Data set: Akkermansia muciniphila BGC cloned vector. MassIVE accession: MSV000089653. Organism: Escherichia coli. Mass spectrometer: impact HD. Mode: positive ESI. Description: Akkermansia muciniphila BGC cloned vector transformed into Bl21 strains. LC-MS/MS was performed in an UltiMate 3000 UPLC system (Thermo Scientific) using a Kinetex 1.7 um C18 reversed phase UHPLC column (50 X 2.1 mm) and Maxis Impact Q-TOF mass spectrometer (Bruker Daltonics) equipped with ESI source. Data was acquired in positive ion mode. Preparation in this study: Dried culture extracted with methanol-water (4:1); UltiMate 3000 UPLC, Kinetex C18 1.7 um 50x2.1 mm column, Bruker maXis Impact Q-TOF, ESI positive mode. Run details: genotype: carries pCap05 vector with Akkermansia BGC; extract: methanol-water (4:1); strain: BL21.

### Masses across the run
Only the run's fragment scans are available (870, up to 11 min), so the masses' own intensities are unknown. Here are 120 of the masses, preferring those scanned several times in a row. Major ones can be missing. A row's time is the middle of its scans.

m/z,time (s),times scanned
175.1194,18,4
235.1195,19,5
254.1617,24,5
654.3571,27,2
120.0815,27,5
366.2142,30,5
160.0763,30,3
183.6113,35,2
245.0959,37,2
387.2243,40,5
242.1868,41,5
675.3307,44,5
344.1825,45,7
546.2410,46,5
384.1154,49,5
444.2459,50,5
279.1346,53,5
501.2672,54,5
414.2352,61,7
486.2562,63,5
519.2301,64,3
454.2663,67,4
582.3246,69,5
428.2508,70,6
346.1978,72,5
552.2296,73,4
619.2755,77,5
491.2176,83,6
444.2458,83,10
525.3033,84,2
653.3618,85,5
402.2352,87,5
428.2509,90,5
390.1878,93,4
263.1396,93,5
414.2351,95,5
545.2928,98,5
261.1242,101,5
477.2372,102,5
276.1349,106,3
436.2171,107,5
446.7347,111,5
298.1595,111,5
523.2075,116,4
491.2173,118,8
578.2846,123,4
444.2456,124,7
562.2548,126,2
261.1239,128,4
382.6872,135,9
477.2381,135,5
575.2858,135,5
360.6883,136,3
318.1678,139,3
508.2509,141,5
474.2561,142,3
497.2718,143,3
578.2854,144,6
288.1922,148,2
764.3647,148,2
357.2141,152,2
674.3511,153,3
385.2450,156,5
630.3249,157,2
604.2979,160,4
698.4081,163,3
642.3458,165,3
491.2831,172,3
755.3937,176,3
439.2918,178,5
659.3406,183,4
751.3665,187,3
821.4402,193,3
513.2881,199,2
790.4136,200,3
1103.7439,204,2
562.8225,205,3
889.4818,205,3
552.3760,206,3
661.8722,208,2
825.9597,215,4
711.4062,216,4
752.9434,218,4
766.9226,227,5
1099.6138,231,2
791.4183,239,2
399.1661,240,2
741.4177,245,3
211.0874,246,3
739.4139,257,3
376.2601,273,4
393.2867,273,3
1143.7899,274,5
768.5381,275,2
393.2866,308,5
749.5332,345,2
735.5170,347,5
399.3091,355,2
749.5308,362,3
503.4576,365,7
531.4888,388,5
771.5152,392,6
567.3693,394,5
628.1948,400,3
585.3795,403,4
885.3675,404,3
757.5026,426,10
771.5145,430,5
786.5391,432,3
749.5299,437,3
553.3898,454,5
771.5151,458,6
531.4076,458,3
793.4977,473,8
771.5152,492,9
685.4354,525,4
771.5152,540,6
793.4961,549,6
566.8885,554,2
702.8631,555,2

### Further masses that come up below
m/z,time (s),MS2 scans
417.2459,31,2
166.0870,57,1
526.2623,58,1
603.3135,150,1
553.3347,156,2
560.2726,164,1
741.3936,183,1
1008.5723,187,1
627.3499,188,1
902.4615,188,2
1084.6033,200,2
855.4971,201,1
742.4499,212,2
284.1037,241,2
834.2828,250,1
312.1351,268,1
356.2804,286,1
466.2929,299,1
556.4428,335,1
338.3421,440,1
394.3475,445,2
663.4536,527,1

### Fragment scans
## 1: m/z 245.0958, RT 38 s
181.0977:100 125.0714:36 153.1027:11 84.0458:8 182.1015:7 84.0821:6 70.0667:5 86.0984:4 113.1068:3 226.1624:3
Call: Tentatively Cyclo(L-Pro-OMet), C[S+]([O-])CCC1NC(=O)C2CCCN2C1=O or a related isomer (C10H16N2O3S, [M+H]+). (p = 0.60). Likely class: Carboxylic acids and derivatives.
Assigned peaks: 84.0458: C4H6NO+ | 84.0821: C5H10N+ | 125.0714: C6H9N2O+ | 153.1027: C8H13N2O+ (loss of C2H4O2S) | 181.0977: C9H13N2O2+ (loss of CH4OS)

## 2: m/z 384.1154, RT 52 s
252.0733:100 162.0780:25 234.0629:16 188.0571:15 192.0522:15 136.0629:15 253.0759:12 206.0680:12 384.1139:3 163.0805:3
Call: Neutral formula C14H17N5O8 ([M+H]+); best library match S-N6-succinyladenosine, SMILES N(c1ncnc2c1ncn2C1OC(CO)C(O)C1O)C(CC(=O)O)C(=O)O. Regioisomers cannot be ruled out by MS2. (Nucleosides, nucleotides, and analogues > Purine nucleosides).
Assigned peaks: 136.0629: C5H6N5+ protonated adenine | 384.1139: C14H18N5O8+ (precursor)

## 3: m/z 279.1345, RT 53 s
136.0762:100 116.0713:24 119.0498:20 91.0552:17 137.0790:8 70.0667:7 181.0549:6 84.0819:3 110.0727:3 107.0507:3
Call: Formula C14H18N2O4, ion [M+H]+. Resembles tyrosyl-proline (NC(Cc1ccc(O)cc1)C(=O)N1CCCC1C(=O)O) but not peak for peak; possibly an isomer. Compound class: Carboxylic acids and derivatives.
Assigned peaks: 84.0819: C5H10N+ | 91.0552: C7H7+ | 116.0713: C5H10NO2+ | 119.0498: C8H7O+ | 136.0762: C8H10NO+

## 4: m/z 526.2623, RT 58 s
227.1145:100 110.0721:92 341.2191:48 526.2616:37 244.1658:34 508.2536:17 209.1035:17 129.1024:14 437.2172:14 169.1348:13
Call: Tentatively CC(C)CC(NC(=O)CNC(=O)C(N)CCC(=O)O)C(=O)NC(Cc1cnc[nH]1)C(=O)NC(C)C(=O)O or a related isomer (C22H35N7O8, [M+H]+). (p = 0.52). Likely class: Polypeptides.
Assigned peaks: 110.0721: C5H8N3+ | 129.1024: C6H13N2O+ | 169.1348: C9H17N2O+ | 437.2172: C19H29N6O6+ (loss of C3H7NO2) | 508.2536: C22H34N7O7+ (loss of H2O) | 526.2616: C22H36N7O8+ (precursor)
Ranked candidates for C22H35N7O8 [M+H]+: 0.24 CC(C)CC(NC(=O)CNC(=O)C(N)CCC(=O)O)C(=O)NC(Cc1cnc[nH]1)C(=O)NC(C)C(=O)O | 0.03 CCC(C)C(NC(=O)CNC(=O)C(N)CCC(=O)O)C(=O)NC(Cc1cnc[nH]1)C(=O)NC(C)C(=O)O (in silico) | 0.73 none of these

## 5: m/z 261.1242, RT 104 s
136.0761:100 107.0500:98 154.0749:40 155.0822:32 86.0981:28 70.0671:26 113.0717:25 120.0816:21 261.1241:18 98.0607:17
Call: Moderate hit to cyclo(tyrosyl-prolyl), O=C1C(Cc2ccc(O)cc2)N=C(O)C2CCCN12; C14H16N2O3 as [M+H]+. The formula is firmer than the structure. (Carboxylic acids and derivatives).
Assigned peaks: 98.0607: C5H8NO+ | 107.0500: C7H7O+ | 113.0717: C5H9N2O+ | 136.0761: C8H10NO+ | 154.0749: C7H10N2O2+• | 155.0822: C7H11N2O2+ | 261.1241: C14H17N2O3+ (precursor)

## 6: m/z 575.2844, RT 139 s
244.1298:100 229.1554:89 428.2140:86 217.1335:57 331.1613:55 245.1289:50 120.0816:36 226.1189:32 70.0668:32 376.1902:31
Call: Tentatively NC(=O)CCC(NC(=O)C1CCCN1C(=O)C1CCCN1C(=O)C(N)Cc1ccccc1)C(=O)NC(CO)C(=O)O or a related isomer (C27H38N6O8, [M+H]+). (p = 0.56). Likely class: Polypeptides.
Assigned peaks: 120.0816: C8H10N+ | 226.1189: C10H16N3O3+ | 229.1554: C11H21N2O3+ | 244.1298: C10H18N3O4+ | 245.1289: C14H17N2O2+ | 428.2140: C18H30N5O7+

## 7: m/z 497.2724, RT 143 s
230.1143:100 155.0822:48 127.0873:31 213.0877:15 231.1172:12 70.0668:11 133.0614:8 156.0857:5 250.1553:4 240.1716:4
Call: Tentatively CCC(C)C(NC(=O)C1CCCN1C(=O)CN)C(=O)N1CCCC1C(=O)NC(CC(N)=O)C(=O)O or a related isomer (C22H36N6O7, [M+H]+). (p = 0.52). Likely class: Polypeptides.
Assigned peaks: 127.0873: C6H11N2O+ | 133.0614: C4H9N2O3+ | 155.0822: C7H11N2O2+ | 213.0877: C9H13N2O4+ | 230.1143: C9H16N3O4+

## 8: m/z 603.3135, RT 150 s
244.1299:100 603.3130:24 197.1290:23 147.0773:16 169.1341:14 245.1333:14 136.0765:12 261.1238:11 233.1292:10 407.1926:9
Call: Likely CC(C)C(N)C(=O)N1CCCC1C(=O)NC(Cc1ccc(O)cc1)C(=O)N1CCCC1C(=O)NC(CCC(N)=O)C(=O)O or a close isomer (C29H42N6O8, [M+H]+). (p = 0.78). Likely class: Polypeptides.
Assigned peaks: 136.0765: C8H10NO+ | 147.0773: C5H11N2O3+ | 169.1341: C9H17N2O+ | 197.1290: C10H17N2O2+ | 233.1292: C13H17N2O2+ | 244.1299: C10H18N3O4+ | 261.1238: C14H17N2O3+ | 603.3130: C29H43N6O8+ (precursor)

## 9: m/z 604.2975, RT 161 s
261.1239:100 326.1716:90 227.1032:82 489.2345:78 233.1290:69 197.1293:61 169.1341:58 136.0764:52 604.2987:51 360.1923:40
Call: Likely beta-casochemotide-1, CC(C)C(NC(=O)C1CCCN1C(=O)C(N)Cc1ccc(O)cc1)C(=O)NC(CCC(=O)O)C(=O)N1CCCC1C(=O)O or a close isomer (C29H41N5O9, [M+H]+). (p = 0.74). Likely class: Polypeptides.
Assigned peaks: 136.0764: C8H10NO+ | 169.1341: C9H17N2O+ | 197.1293: C10H17N2O2+ | 227.1032: C10H15N2O4+ | 233.1290: C13H17N2O2+ | 261.1239: C14H17N2O3+ | 326.1716: C15H24N3O5+ | 489.2345: C24H33N4O7+ | 604.2987: C29H42N5O9+ (precursor)

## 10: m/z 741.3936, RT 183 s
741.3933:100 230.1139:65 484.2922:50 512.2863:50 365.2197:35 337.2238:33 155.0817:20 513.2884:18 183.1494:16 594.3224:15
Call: Tentatively CCC(C)C(NC(=O)C1CCCN1C(=O)CNC(=O)C1CCCN1C(=O)C(N)Cc1ccccc1)C(=O)N1CCCC1C(=O)NC(CC(N)=O)C(=O)O or a related isomer (C36H52N8O9, [M+H]+). (p = 0.54).
Assigned peaks: 155.0817: C7H11N2O2+ | 183.1494: C10H19N2O+ | 230.1139: C9H16N3O4+ | 741.3933: C36H53N8O9+ (precursor)

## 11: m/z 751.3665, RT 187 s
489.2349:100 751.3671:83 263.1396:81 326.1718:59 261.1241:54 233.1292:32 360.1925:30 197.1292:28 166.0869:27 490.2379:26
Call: Likely CC(C)C(NC(=O)C1CCCN1C(=O)C(N)Cc1ccc(O)cc1)C(=O)NC(CCC(=O)O)C(=O)N1CCCC1C(=O)NC(Cc1ccccc1)C(=O)O or a close isomer (C38H50N6O10, [M+H]+). (p = 0.78). Likely class: Carboxylic acids and derivatives.
Assigned peaks: 166.0869: C9H12NO2+ | 197.1292: C10H17N2O2+ | 233.1292: C13H17N2O2+ | 261.1241: C14H17N2O3+ | 263.1396: C14H19N2O3+ | 326.1718: C15H24N3O5+ | 360.1925: C19H26N3O4+ | 751.3671: C38H51N6O10+ (precursor)

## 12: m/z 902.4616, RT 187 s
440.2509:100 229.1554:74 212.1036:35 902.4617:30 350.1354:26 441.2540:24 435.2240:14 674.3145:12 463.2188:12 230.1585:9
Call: Tentatively CCC(C)C(NC(=O)C1CCCN1C(=O)C(CC(N)=O)NC(=O)C1CCCN1C(=O)C(NC(=O)C(CC(=O)O)NC(=O)C(CO)NC(=O)C(N)Cc1ccccc1)C(C)CC)C(=O)O or a related isomer (C42H63N9O13, [M+H]+). (p = 0.51). Likely class: Peptidomimetics.
Assigned peaks: 212.1036: C9H14N3O3+ | 229.1554: C11H21N2O3+ | 902.4617: C42H64N9O13+ (precursor)
Ranked candidates for C42H63N9O13 [M+H]+: 0.28 CCC(C)C(NC(=O)C1CCCN1C(=O)C(CC(N)=O)NC(=O)C1CCCN1C(=O)C(NC(=O)C(CC(=O)O)NC(=O)C(CO)NC(=O)C(N)Cc1ccccc1)C(C)CC)C(=O)O | 0.72 none of these

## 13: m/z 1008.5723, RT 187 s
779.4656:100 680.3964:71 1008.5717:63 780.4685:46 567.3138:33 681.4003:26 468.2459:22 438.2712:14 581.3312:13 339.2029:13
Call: Tentatively CCC(C)C(NC(=O)C(CCC(=O)O)NC(=O)C(CC(C)C)NC(=O)C(CCC(N)=O)NC(=O)C1CCCN1C(=O)C(N)C(C)C)C(=O)NC(C(=O)N1CCCC1C(=O)NC(CC(N)=O)C(=O)O)C(C)C or a related isomer (C46H77N11O14, [M+H]+). (p = 0.63)

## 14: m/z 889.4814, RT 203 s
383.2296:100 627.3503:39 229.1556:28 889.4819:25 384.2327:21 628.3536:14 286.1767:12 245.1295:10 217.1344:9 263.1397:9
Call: Tentatively CCC(C)C(NC(=O)C1CCCN1C(=O)CNC(=O)C1CCCN1C(=O)C(Cc1ccccc1)NC(=O)C1CCCN1C(=O)C(Cc1ccc(O)cc1)NC(=O)C(N)C(C)C)C(=O)O or a related isomer (C46H64N8O10, [M+H]+). (p = 0.51). Likely class: Carboxylic acids and derivatives.
Assigned peaks: 217.1344: C13H17N2O+ | 229.1556: C11H21N2O3+ | 245.1295: C14H17N2O2+ | 286.1767: C13H24N3O4+ | 889.4819: C46H65N8O10+ (precursor)
Ranked candidates for C46H64N8O10 [M+H]+: 0.38 CCC(C)C(NC(=O)C1CCCN1C(=O)CNC(=O)C1CCCN1C(=O)C(Cc1ccccc1)NC(=O)C1CCCN1C(=O)C(Cc1ccc(O)cc1)NC(=O)C(N)C(C)C)C(=O)O | 0.62 none of these

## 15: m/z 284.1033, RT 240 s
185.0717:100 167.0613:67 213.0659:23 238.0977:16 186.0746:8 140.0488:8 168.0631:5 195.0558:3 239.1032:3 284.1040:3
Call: [M+H]+ of C15H13N3O3; best candidate, uncertain: 2-(9H-pyrido[3,4-b]indole-3-carbonylamino)propanoic acid, CC(NC(=O)c1cc2c(cn1)[nH]c1ccccc12)C(=O)O. (p = 0.51). Likely class: Indoles and derivatives.
Assigned peaks: 167.0613: C11H7N2+ | 185.0717: C11H9N2O+ (loss of C4H5NO2) | 213.0659: C12H9N2O2+ (loss of C3H5NO) | 238.0977: C14H12N3O+ (loss of CH2O2) | 284.1040: C15H14N3O3+ (precursor)
Ranked candidates for C15H13N3O3 [M+H]+: 0.51 2-(9H-pyrido[3,4-b]indole-3-carbonylamino)propanoic acid, CC(NC(=O)c1cc2c(cn1)[nH]c1ccccc12)C(=O)O | 0.08 CC(NC(=O)c1nccc2c1[nH]c1ccccc12)C(=O)O (in silico) | 0.41 none of these

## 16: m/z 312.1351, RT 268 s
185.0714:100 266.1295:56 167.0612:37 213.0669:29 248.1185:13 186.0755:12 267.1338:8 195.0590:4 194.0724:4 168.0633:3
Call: [M+H]+ of C17H17N3O3; best candidate, uncertain: CC(C)C(NC(=O)c1cc2c(cn1)[nH]c1ccccc12)C(=O)O. (p = 0.58).
Assigned peaks: 167.0612: C11H7N2+ | 185.0714: C11H9N2O+ | 213.0669: C12H9N2O2+ (loss of C5H9NO) | 248.1185: C16H14N3+ (loss of CH2O2 + H2O) | 266.1295: C16H16N3O+ (loss of CH2O2)
Ranked candidates for C17H17N3O3 [M+H]+: 0.58 CC(C)C(NC(=O)c1cc2c(cn1)[nH]c1ccccc12)C(=O)O | 0.05 CC(C)C(NC(=O)c1nccc2c1[nH]c1ccccc12)C(=O)O (in silico) | 0.37 none of these

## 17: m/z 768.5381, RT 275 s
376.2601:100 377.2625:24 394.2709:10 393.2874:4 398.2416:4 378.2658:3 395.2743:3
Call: [2M+NH4]+ of C21H33N3O3; best candidate, uncertain: CC(C)(C)C(=O)Nc1cc(NC(=O)C(C)(C)C)cc(NC(=O)C(C)(C)C)c1. (p = 0.63). Likely class: Benzene and substituted derivatives. Another ion of the same compound would help confirm this.
Assigned peaks: 393.2874: C21H37N4O3+

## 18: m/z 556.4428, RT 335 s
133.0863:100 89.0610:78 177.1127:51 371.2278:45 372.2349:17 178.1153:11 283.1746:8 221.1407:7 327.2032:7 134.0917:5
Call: Likely Octaethylene glycol monododecyl ether, CCCCCCCCCCCCOCCOCCOCCOCCOCCOCCOCCOCCO or a close isomer (C28H58O9, [M+NH4]+). (p = 0.74). Likely class: Organooxygen compounds.
Assigned peaks: 89.0610: C4H9O2+ | 133.0863: C6H13O3+ | 177.1127: C8H17O4+ | 221.1407: C10H21O5+ | 283.1746: C12H27O7+ | 327.2032: C14H31O8+ | 371.2278: C16H35O9+

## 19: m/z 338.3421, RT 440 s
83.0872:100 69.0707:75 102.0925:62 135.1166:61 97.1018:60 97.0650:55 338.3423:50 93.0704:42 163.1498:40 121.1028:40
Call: Tentative: FA 22:1 amide (C22H43NO, [M+H]+). Double-bond position and branching are not determined. Class: fatty acid amide.
Assigned peaks: 69.0707: C5H9+ | 83.0872: C6H11+ | 93.0704: C7H9+ | 97.0650: C6H9O+ | 97.1018: C7H13+ | 121.1028: C9H13+ | 135.1166: C10H15+ | 163.1498: C12H19+ | 338.3423: C22H44NO+ (precursor)

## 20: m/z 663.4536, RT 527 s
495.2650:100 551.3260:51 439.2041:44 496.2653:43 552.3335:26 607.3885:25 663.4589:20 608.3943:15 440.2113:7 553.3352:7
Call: Level 2: Tris(2,4-di-tert-butylphenyl)phosphate | C42H63O4P | [M+H]+ | CC(C)(C)c1ccc(OP(=O)(Oc2ccc(C(C)(C)C)cc2C(C)(C)C)Oc2ccc(C(C)(C)C)cc2C(C)(C)C)c(C(C)(C)C)c1. Compound class: Organic acids and derivatives > Organic phosphoric acids and derivatives.
Assigned peaks: 439.2041: C26H32O4P+ | 495.2650: C30H40O4P+ | 663.4589: C42H64O4P+ (precursor)

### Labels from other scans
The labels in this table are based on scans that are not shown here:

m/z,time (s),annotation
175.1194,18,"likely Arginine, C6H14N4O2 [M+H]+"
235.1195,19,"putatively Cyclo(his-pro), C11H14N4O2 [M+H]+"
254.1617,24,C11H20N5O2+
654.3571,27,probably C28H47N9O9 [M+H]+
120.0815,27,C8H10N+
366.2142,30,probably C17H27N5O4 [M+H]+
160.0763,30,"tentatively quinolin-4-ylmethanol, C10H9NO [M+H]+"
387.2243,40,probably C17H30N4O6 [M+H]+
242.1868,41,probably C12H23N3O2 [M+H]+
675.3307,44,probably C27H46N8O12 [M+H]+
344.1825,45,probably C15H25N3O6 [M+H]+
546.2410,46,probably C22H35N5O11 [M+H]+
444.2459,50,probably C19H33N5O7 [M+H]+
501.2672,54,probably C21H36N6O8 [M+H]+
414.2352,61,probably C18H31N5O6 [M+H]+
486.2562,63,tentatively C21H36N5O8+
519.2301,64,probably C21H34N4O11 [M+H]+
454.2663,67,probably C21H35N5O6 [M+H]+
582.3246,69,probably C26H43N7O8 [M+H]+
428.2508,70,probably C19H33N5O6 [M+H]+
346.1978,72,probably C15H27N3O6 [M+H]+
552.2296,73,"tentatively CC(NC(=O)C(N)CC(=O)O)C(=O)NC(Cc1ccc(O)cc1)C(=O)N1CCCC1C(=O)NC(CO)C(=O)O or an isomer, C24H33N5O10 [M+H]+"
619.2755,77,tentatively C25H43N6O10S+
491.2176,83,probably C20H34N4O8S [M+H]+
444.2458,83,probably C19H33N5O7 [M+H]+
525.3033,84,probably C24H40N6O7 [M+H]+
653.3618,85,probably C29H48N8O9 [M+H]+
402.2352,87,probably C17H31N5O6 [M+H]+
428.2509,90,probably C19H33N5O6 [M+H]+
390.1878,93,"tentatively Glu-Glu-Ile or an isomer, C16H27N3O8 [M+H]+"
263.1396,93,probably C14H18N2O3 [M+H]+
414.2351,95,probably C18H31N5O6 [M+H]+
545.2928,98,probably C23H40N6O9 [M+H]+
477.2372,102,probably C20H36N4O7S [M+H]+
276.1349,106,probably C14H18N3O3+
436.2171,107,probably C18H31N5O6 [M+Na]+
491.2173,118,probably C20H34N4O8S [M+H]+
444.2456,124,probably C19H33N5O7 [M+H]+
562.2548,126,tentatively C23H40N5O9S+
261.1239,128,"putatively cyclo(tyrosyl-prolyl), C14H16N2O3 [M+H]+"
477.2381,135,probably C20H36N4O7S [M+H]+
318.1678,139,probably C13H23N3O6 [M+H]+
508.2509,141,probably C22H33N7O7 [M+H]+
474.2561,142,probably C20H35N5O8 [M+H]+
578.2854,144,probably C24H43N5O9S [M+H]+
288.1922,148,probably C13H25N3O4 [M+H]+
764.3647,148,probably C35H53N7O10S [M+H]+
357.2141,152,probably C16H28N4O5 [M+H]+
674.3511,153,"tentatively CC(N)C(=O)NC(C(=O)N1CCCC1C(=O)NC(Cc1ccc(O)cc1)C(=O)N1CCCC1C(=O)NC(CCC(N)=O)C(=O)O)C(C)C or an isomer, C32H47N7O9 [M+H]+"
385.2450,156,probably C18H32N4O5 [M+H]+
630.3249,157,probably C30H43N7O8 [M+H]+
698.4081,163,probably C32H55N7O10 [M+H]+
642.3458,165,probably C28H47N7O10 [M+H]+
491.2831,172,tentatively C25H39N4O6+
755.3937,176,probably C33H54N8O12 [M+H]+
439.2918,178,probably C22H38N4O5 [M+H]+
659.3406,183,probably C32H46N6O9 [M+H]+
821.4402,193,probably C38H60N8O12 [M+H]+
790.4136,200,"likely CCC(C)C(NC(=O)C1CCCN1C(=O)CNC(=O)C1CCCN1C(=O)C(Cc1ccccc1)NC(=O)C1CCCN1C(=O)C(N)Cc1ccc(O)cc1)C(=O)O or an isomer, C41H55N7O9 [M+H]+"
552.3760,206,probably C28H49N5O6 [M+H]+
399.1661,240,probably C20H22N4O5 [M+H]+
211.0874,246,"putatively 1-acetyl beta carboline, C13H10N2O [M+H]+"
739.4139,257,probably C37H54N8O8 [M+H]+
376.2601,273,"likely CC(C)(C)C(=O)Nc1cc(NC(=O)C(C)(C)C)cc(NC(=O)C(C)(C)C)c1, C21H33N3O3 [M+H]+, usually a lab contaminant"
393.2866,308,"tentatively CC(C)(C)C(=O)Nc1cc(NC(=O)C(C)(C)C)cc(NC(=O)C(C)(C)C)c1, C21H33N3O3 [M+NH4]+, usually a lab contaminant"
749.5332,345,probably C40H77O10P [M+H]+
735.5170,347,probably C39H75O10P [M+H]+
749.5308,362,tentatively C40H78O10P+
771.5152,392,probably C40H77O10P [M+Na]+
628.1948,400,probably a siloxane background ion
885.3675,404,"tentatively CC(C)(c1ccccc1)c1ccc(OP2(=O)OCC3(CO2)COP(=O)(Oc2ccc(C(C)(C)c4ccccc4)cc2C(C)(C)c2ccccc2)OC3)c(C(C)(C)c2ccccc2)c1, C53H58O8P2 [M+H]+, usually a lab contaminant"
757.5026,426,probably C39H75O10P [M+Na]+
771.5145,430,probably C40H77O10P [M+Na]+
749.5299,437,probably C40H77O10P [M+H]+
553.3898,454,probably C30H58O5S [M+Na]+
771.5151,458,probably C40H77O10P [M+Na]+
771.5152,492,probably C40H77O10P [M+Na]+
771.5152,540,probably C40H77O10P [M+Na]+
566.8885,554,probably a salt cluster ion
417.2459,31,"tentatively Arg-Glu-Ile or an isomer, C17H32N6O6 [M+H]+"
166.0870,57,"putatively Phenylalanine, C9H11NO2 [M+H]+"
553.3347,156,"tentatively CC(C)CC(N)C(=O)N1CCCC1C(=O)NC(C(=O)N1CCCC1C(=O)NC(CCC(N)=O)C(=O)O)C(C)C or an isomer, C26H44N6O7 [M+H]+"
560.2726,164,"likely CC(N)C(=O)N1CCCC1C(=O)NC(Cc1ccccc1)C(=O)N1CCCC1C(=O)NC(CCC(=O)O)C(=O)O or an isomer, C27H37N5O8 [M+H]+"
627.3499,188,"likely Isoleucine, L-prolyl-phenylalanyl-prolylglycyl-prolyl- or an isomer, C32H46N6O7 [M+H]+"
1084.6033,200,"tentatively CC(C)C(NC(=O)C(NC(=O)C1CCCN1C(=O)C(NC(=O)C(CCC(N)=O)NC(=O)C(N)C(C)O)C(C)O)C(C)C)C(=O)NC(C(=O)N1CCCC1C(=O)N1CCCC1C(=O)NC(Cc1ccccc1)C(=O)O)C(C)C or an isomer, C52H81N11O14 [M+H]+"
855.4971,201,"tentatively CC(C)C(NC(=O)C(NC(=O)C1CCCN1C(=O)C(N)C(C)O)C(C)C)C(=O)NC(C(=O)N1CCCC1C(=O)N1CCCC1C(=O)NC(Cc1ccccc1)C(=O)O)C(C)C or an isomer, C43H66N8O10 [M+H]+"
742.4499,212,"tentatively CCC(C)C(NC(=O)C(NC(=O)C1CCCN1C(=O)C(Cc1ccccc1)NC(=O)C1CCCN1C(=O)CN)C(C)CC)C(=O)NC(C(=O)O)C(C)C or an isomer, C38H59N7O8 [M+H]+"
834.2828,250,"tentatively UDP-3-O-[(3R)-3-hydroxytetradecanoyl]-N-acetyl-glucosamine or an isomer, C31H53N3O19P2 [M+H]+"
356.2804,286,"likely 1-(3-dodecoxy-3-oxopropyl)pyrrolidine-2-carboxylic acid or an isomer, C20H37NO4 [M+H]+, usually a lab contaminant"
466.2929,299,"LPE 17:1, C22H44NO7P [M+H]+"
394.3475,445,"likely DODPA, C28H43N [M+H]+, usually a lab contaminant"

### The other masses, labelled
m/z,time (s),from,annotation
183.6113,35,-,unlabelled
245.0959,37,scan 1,"tentatively Cyclo(L-Pro-OMet) or an isomer, C10H16N2O3S [M+H]+"
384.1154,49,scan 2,"putatively S-N6-succinyladenosine, C14H17N5O8 [M+H]+"
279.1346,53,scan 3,"tentatively tyrosyl-proline or an isomer, C14H18N2O4 [M+H]+"
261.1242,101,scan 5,"tentatively cyclo(tyrosyl-prolyl) or an isomer, C14H16N2O3 [M+H]+"
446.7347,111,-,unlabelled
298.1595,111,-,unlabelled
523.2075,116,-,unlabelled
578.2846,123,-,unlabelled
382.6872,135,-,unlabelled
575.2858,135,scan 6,"tentatively NC(=O)CCC(NC(=O)C1CCCN1C(=O)C1CCCN1C(=O)C(N)Cc1ccccc1)C(=O)NC(CO)C(=O)O or an isomer, C27H38N6O8 [M+H]+"
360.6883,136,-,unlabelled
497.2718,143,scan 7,"tentatively CCC(C)C(NC(=O)C1CCCN1C(=O)CN)C(=O)N1CCCC1C(=O)NC(CC(N)=O)C(=O)O or an isomer, C22H36N6O7 [M+H]+"
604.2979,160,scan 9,"likely beta-casochemotide-1 or an isomer, C29H41N5O9 [M+H]+"
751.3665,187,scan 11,"likely CC(C)C(NC(=O)C1CCCN1C(=O)C(N)Cc1ccc(O)cc1)C(=O)NC(CCC(=O)O)C(=O)N1CCCC1C(=O)NC(Cc1ccccc1)C(=O)O or an isomer, C38H50N6O10 [M+H]+"
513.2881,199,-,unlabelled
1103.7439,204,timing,probably [2M+H]+ of the molecule that gives 552.3760 (C28H49N5O6)
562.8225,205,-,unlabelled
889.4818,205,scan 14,"tentatively CCC(C)C(NC(=O)C1CCCN1C(=O)CNC(=O)C1CCCN1C(=O)C(Cc1ccccc1)NC(=O)C1CCCN1C(=O)C(Cc1ccc(O)cc1)NC(=O)C(N)C(C)C)C(=O)O or an isomer, C46H64N8O10 [M+H]+"
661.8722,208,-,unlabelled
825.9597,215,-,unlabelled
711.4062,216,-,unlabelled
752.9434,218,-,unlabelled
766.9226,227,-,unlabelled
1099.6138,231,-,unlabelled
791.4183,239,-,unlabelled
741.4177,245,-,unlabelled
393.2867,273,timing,"probably [M+NH4]+ of the molecule that gives 376.2601 (C21H33N3O3), usually a lab contaminant"
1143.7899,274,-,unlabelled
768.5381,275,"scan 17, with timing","probably [2M+NH4]+ of the molecule that gives 376.2601 (C21H33N3O3), usually a lab contaminant"
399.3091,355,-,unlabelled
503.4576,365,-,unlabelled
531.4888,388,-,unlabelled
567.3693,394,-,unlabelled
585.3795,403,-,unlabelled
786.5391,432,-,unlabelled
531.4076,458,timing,probably [M+H]+ of the molecule that gives 553.3898 (C30H58O5S)
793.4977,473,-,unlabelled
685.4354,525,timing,"probably [M+Na]+ of the molecule that gives 663.4536 (putatively Tris(2,4-di-tert-butylphenyl)phosphate), usually a lab contaminant"
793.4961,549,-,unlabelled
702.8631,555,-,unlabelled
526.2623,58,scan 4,"tentatively CC(C)CC(NC(=O)CNC(=O)C(N)CCC(=O)O)C(=O)NC(Cc1cnc[nH]1)C(=O)NC(C)C(=O)O or an isomer, C22H35N7O8 [M+H]+"
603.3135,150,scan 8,"likely CC(C)C(N)C(=O)N1CCCC1C(=O)NC(Cc1ccc(O)cc1)C(=O)N1CCCC1C(=O)NC(CCC(N)=O)C(=O)O or an isomer, C29H42N6O8 [M+H]+"
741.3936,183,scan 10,"tentatively CCC(C)C(NC(=O)C1CCCN1C(=O)CNC(=O)C1CCCN1C(=O)C(N)Cc1ccccc1)C(=O)N1CCCC1C(=O)NC(CC(N)=O)C(=O)O or an isomer, C36H52N8O9 [M+H]+"
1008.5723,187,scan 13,"tentatively CCC(C)C(NC(=O)C(CCC(=O)O)NC(=O)C(CC(C)C)NC(=O)C(CCC(N)=O)NC(=O)C1CCCN1C(=O)C(N)C(C)C)C(=O)NC(C(=O)N1CCCC1C(=O)NC(CC(N)=O)C(=O)O)C(C)C or an isomer, C46H77N11O14 [M+H]+"
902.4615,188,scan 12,"tentatively CCC(C)C(NC(=O)C1CCCN1C(=O)C(CC(N)=O)NC(=O)C1CCCN1C(=O)C(NC(=O)C(CC(=O)O)NC(=O)C(CO)NC(=O)C(N)Cc1ccccc1)C(C)CC)C(=O)O or an isomer, C42H63N9O13 [M+H]+"
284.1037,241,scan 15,"tentatively 2-(9H-pyrido[3,4-b]indole-3-carbonylamino)propanoic acid, C15H13N3O3 [M+H]+"
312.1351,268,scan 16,"tentatively CC(C)C(NC(=O)c1cc2c(cn1)[nH]c1ccccc12)C(=O)O, C17H17N3O3 [M+H]+"
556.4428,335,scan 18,"likely Octaethylene glycol monododecyl ether or an isomer, C28H58O9 [M+NH4]+, usually a lab contaminant"
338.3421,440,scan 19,"tentatively FA 22:1 amide or an isomer, C22H43NO [M+H]+, usually a lab contaminant"
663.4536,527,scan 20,"putatively Tris(2,4-di-tert-butylphenyl)phosphate, C42H63O4P [M+H]+, usually a lab contaminant"

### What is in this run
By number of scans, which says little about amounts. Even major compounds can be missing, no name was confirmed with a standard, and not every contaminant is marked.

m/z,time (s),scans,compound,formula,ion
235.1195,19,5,putatively Cyclo(his-pro),C11H14N4O2,[M+H]+
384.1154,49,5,putatively S-N6-succinyladenosine,C14H17N5O8,[M+H]+
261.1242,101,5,tentatively cyclo(tyrosyl-prolyl) or an isomer,C14H16N2O3,[M+H]+
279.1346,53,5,tentatively tyrosyl-proline or an isomer,C14H18N2O4,[M+H]+
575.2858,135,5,tentatively NC(=O)CCC(NC(=O)C1CCCN1C(=O)C1CCCN1C(=O)C(N)Cc1ccccc1)C(=O)NC(CO)C(=O)O or an isomer,C27H38N6O8,[M+H]+
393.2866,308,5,"tentatively CC(C)(C)C(=O)Nc1cc(NC(=O)C(C)(C)C)cc(NC(=O)C(C)(C)C)c1, usually a lab contaminant",C21H33N3O3,[M+NH4]+
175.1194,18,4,likely Arginine,C6H14N4O2,[M+H]+
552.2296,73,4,tentatively CC(NC(=O)C(N)CC(=O)O)C(=O)NC(Cc1ccc(O)cc1)C(=O)N1CCCC1C(=O)NC(CO)C(=O)O or an isomer,C24H33N5O10,[M+H]+
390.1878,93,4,tentatively Glu-Glu-Ile or an isomer,C16H27N3O8,[M+H]+
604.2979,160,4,likely beta-casochemotide-1 or an isomer,C29H41N5O9,[M+H]+
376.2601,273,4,"likely CC(C)(C)C(=O)Nc1cc(NC(=O)C(C)(C)C)cc(NC(=O)C(C)(C)C)c1, usually a lab contaminant",C21H33N3O3,[M+H]+
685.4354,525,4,"putatively Tris(2,4-di-tert-butylphenyl)phosphate, usually a lab contaminant",C42H63O4P,probably [M+Na]+
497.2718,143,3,tentatively CCC(C)C(NC(=O)C1CCCN1C(=O)CN)C(=O)N1CCCC1C(=O)NC(CC(N)=O)C(=O)O or an isomer,C22H36N6O7,[M+H]+
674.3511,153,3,tentatively CC(N)C(=O)NC(C(=O)N1CCCC1C(=O)NC(Cc1ccc(O)cc1)C(=O)N1CCCC1C(=O)NC(CCC(N)=O)C(=O)O)C(C)C or an isomer,C32H47N7O9,[M+H]+
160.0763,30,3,tentatively quinolin-4-ylmethanol,C10H9NO,[M+H]+
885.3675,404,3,"tentatively CC(C)(c1ccccc1)c1ccc(OP2(=O)OCC3(CO2)COP(=O)(Oc2ccc(C(C)(C)c4ccccc4)cc2C(C)(C)c2ccccc2)OC3)c(C(C)(C)c2ccccc2)c1, usually a lab contaminant",C53H58O8P2,[M+H]+
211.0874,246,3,putatively 1-acetyl beta carboline,C13H10N2O,[M+H]+
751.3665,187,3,likely CC(C)C(NC(=O)C1CCCN1C(=O)C(N)Cc1ccc(O)cc1)C(=O)NC(CCC(=O)O)C(=O)N1CCCC1C(=O)NC(Cc1ccccc1)C(=O)O or an isomer,C38H50N6O10,[M+H]+
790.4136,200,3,likely CCC(C)C(NC(=O)C1CCCN1C(=O)CNC(=O)C1CCCN1C(=O)C(Cc1ccccc1)NC(=O)C1CCCN1C(=O)C(N)Cc1ccc(O)cc1)C(=O)O or an isomer,C41H55N7O9,[M+H]+
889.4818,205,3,tentatively CCC(C)C(NC(=O)C1CCCN1C(=O)CNC(=O)C1CCCN1C(=O)C(Cc1ccccc1)NC(=O)C1CCCN1C(=O)C(Cc1ccc(O)cc1)NC(=O)C(N)C(C)C)C(=O)O or an isomer,C46H64N8O10,[M+H]+
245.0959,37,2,tentatively Cyclo(L-Pro-OMet) or an isomer,C10H16N2O3S,[M+H]+
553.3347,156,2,tentatively CC(C)CC(N)C(=O)N1CCCC1C(=O)NC(C(=O)N1CCCC1C(=O)NC(CCC(N)=O)C(=O)O)C(C)C or an isomer,C26H44N6O7,[M+H]+
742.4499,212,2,tentatively CCC(C)C(NC(=O)C(NC(=O)C1CCCN1C(=O)C(Cc1ccccc1)NC(=O)C1CCCN1C(=O)CN)C(C)CC)C(=O)NC(C(=O)O)C(C)C or an isomer,C38H59N7O8,[M+H]+
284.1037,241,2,"tentatively 2-(9H-pyrido[3,4-b]indole-3-carbonylamino)propanoic acid",C15H13N3O3,[M+H]+
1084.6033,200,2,tentatively CC(C)C(NC(=O)C(NC(=O)C1CCCN1C(=O)C(NC(=O)C(CCC(N)=O)NC(=O)C(N)C(C)O)C(C)O)C(C)C)C(=O)NC(C(=O)N1CCCC1C(=O)N1CCCC1C(=O)NC(Cc1ccccc1)C(=O)O)C(C)C or an isomer,C52H81N11O14,[M+H]+
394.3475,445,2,"likely DODPA, usually a lab contaminant",C28H43N,[M+H]+
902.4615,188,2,tentatively CCC(C)C(NC(=O)C1CCCN1C(=O)C(CC(N)=O)NC(=O)C1CCCN1C(=O)C(NC(=O)C(CC(=O)O)NC(=O)C(CO)NC(=O)C(N)Cc1ccccc1)C(C)CC)C(=O)O or an isomer,C42H63N9O13,[M+H]+
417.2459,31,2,tentatively Arg-Glu-Ile or an isomer,C17H32N6O6,[M+H]+
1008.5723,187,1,tentatively CCC(C)C(NC(=O)C(CCC(=O)O)NC(=O)C(CC(C)C)NC(=O)C(CCC(N)=O)NC(=O)C1CCCN1C(=O)C(N)C(C)C)C(=O)NC(C(=O)N1CCCC1C(=O)NC(CC(N)=O)C(=O)O)C(C)C or an isomer,C46H77N11O14,[M+H]+
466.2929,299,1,LPE 17:1,C22H44NO7P,[M+H]+
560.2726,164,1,likely CC(N)C(=O)N1CCCC1C(=O)NC(Cc1ccccc1)C(=O)N1CCCC1C(=O)NC(CCC(=O)O)C(=O)O or an isomer,C27H37N5O8,[M+H]+
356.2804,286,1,"likely 1-(3-dodecoxy-3-oxopropyl)pyrrolidine-2-carboxylic acid or an isomer, usually a lab contaminant",C20H37NO4,[M+H]+
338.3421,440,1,"tentatively FA 22:1 amide or an isomer, usually a lab contaminant",C22H43NO,[M+H]+
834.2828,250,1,tentatively UDP-3-O-[(3R)-3-hydroxytetradecanoyl]-N-acetyl-glucosamine or an isomer,C31H53N3O19P2,[M+H]+
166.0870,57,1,putatively Phenylalanine,C9H11NO2,[M+H]+
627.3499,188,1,"likely Isoleucine, L-prolyl-phenylalanyl-prolylglycyl-prolyl- or an isomer",C32H46N6O7,[M+H]+
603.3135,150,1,likely CC(C)C(N)C(=O)N1CCCC1C(=O)NC(Cc1ccc(O)cc1)C(=O)N1CCCC1C(=O)NC(CCC(N)=O)C(=O)O or an isomer,C29H42N6O8,[M+H]+
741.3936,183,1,tentatively CCC(C)C(NC(=O)C1CCCN1C(=O)CNC(=O)C1CCCN1C(=O)C(N)Cc1ccccc1)C(=O)N1CCCC1C(=O)NC(CC(N)=O)C(=O)O or an isomer,C36H52N8O9,[M+H]+
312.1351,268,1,tentatively CC(C)C(NC(=O)c1cc2c(cn1)[nH]c1ccccc12)C(=O)O,C17H17N3O3,[M+H]+
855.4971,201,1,tentatively CC(C)C(NC(=O)C(NC(=O)C1CCCN1C(=O)C(N)C(C)O)C(C)C)C(=O)NC(C(=O)N1CCCC1C(=O)N1CCCC1C(=O)NC(Cc1ccccc1)C(=O)O)C(C)C or an isomer,C43H66N8O10,[M+H]+
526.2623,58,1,tentatively CC(C)CC(NC(=O)CNC(=O)C(N)CCC(=O)O)C(=O)NC(Cc1cnc[nH]1)C(=O)NC(C)C(=O)O or an isomer,C22H35N7O8,[M+H]+
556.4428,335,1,"likely Octaethylene glycol monododecyl ether or an isomer, usually a lab contaminant",C28H58O9,[M+NH4]+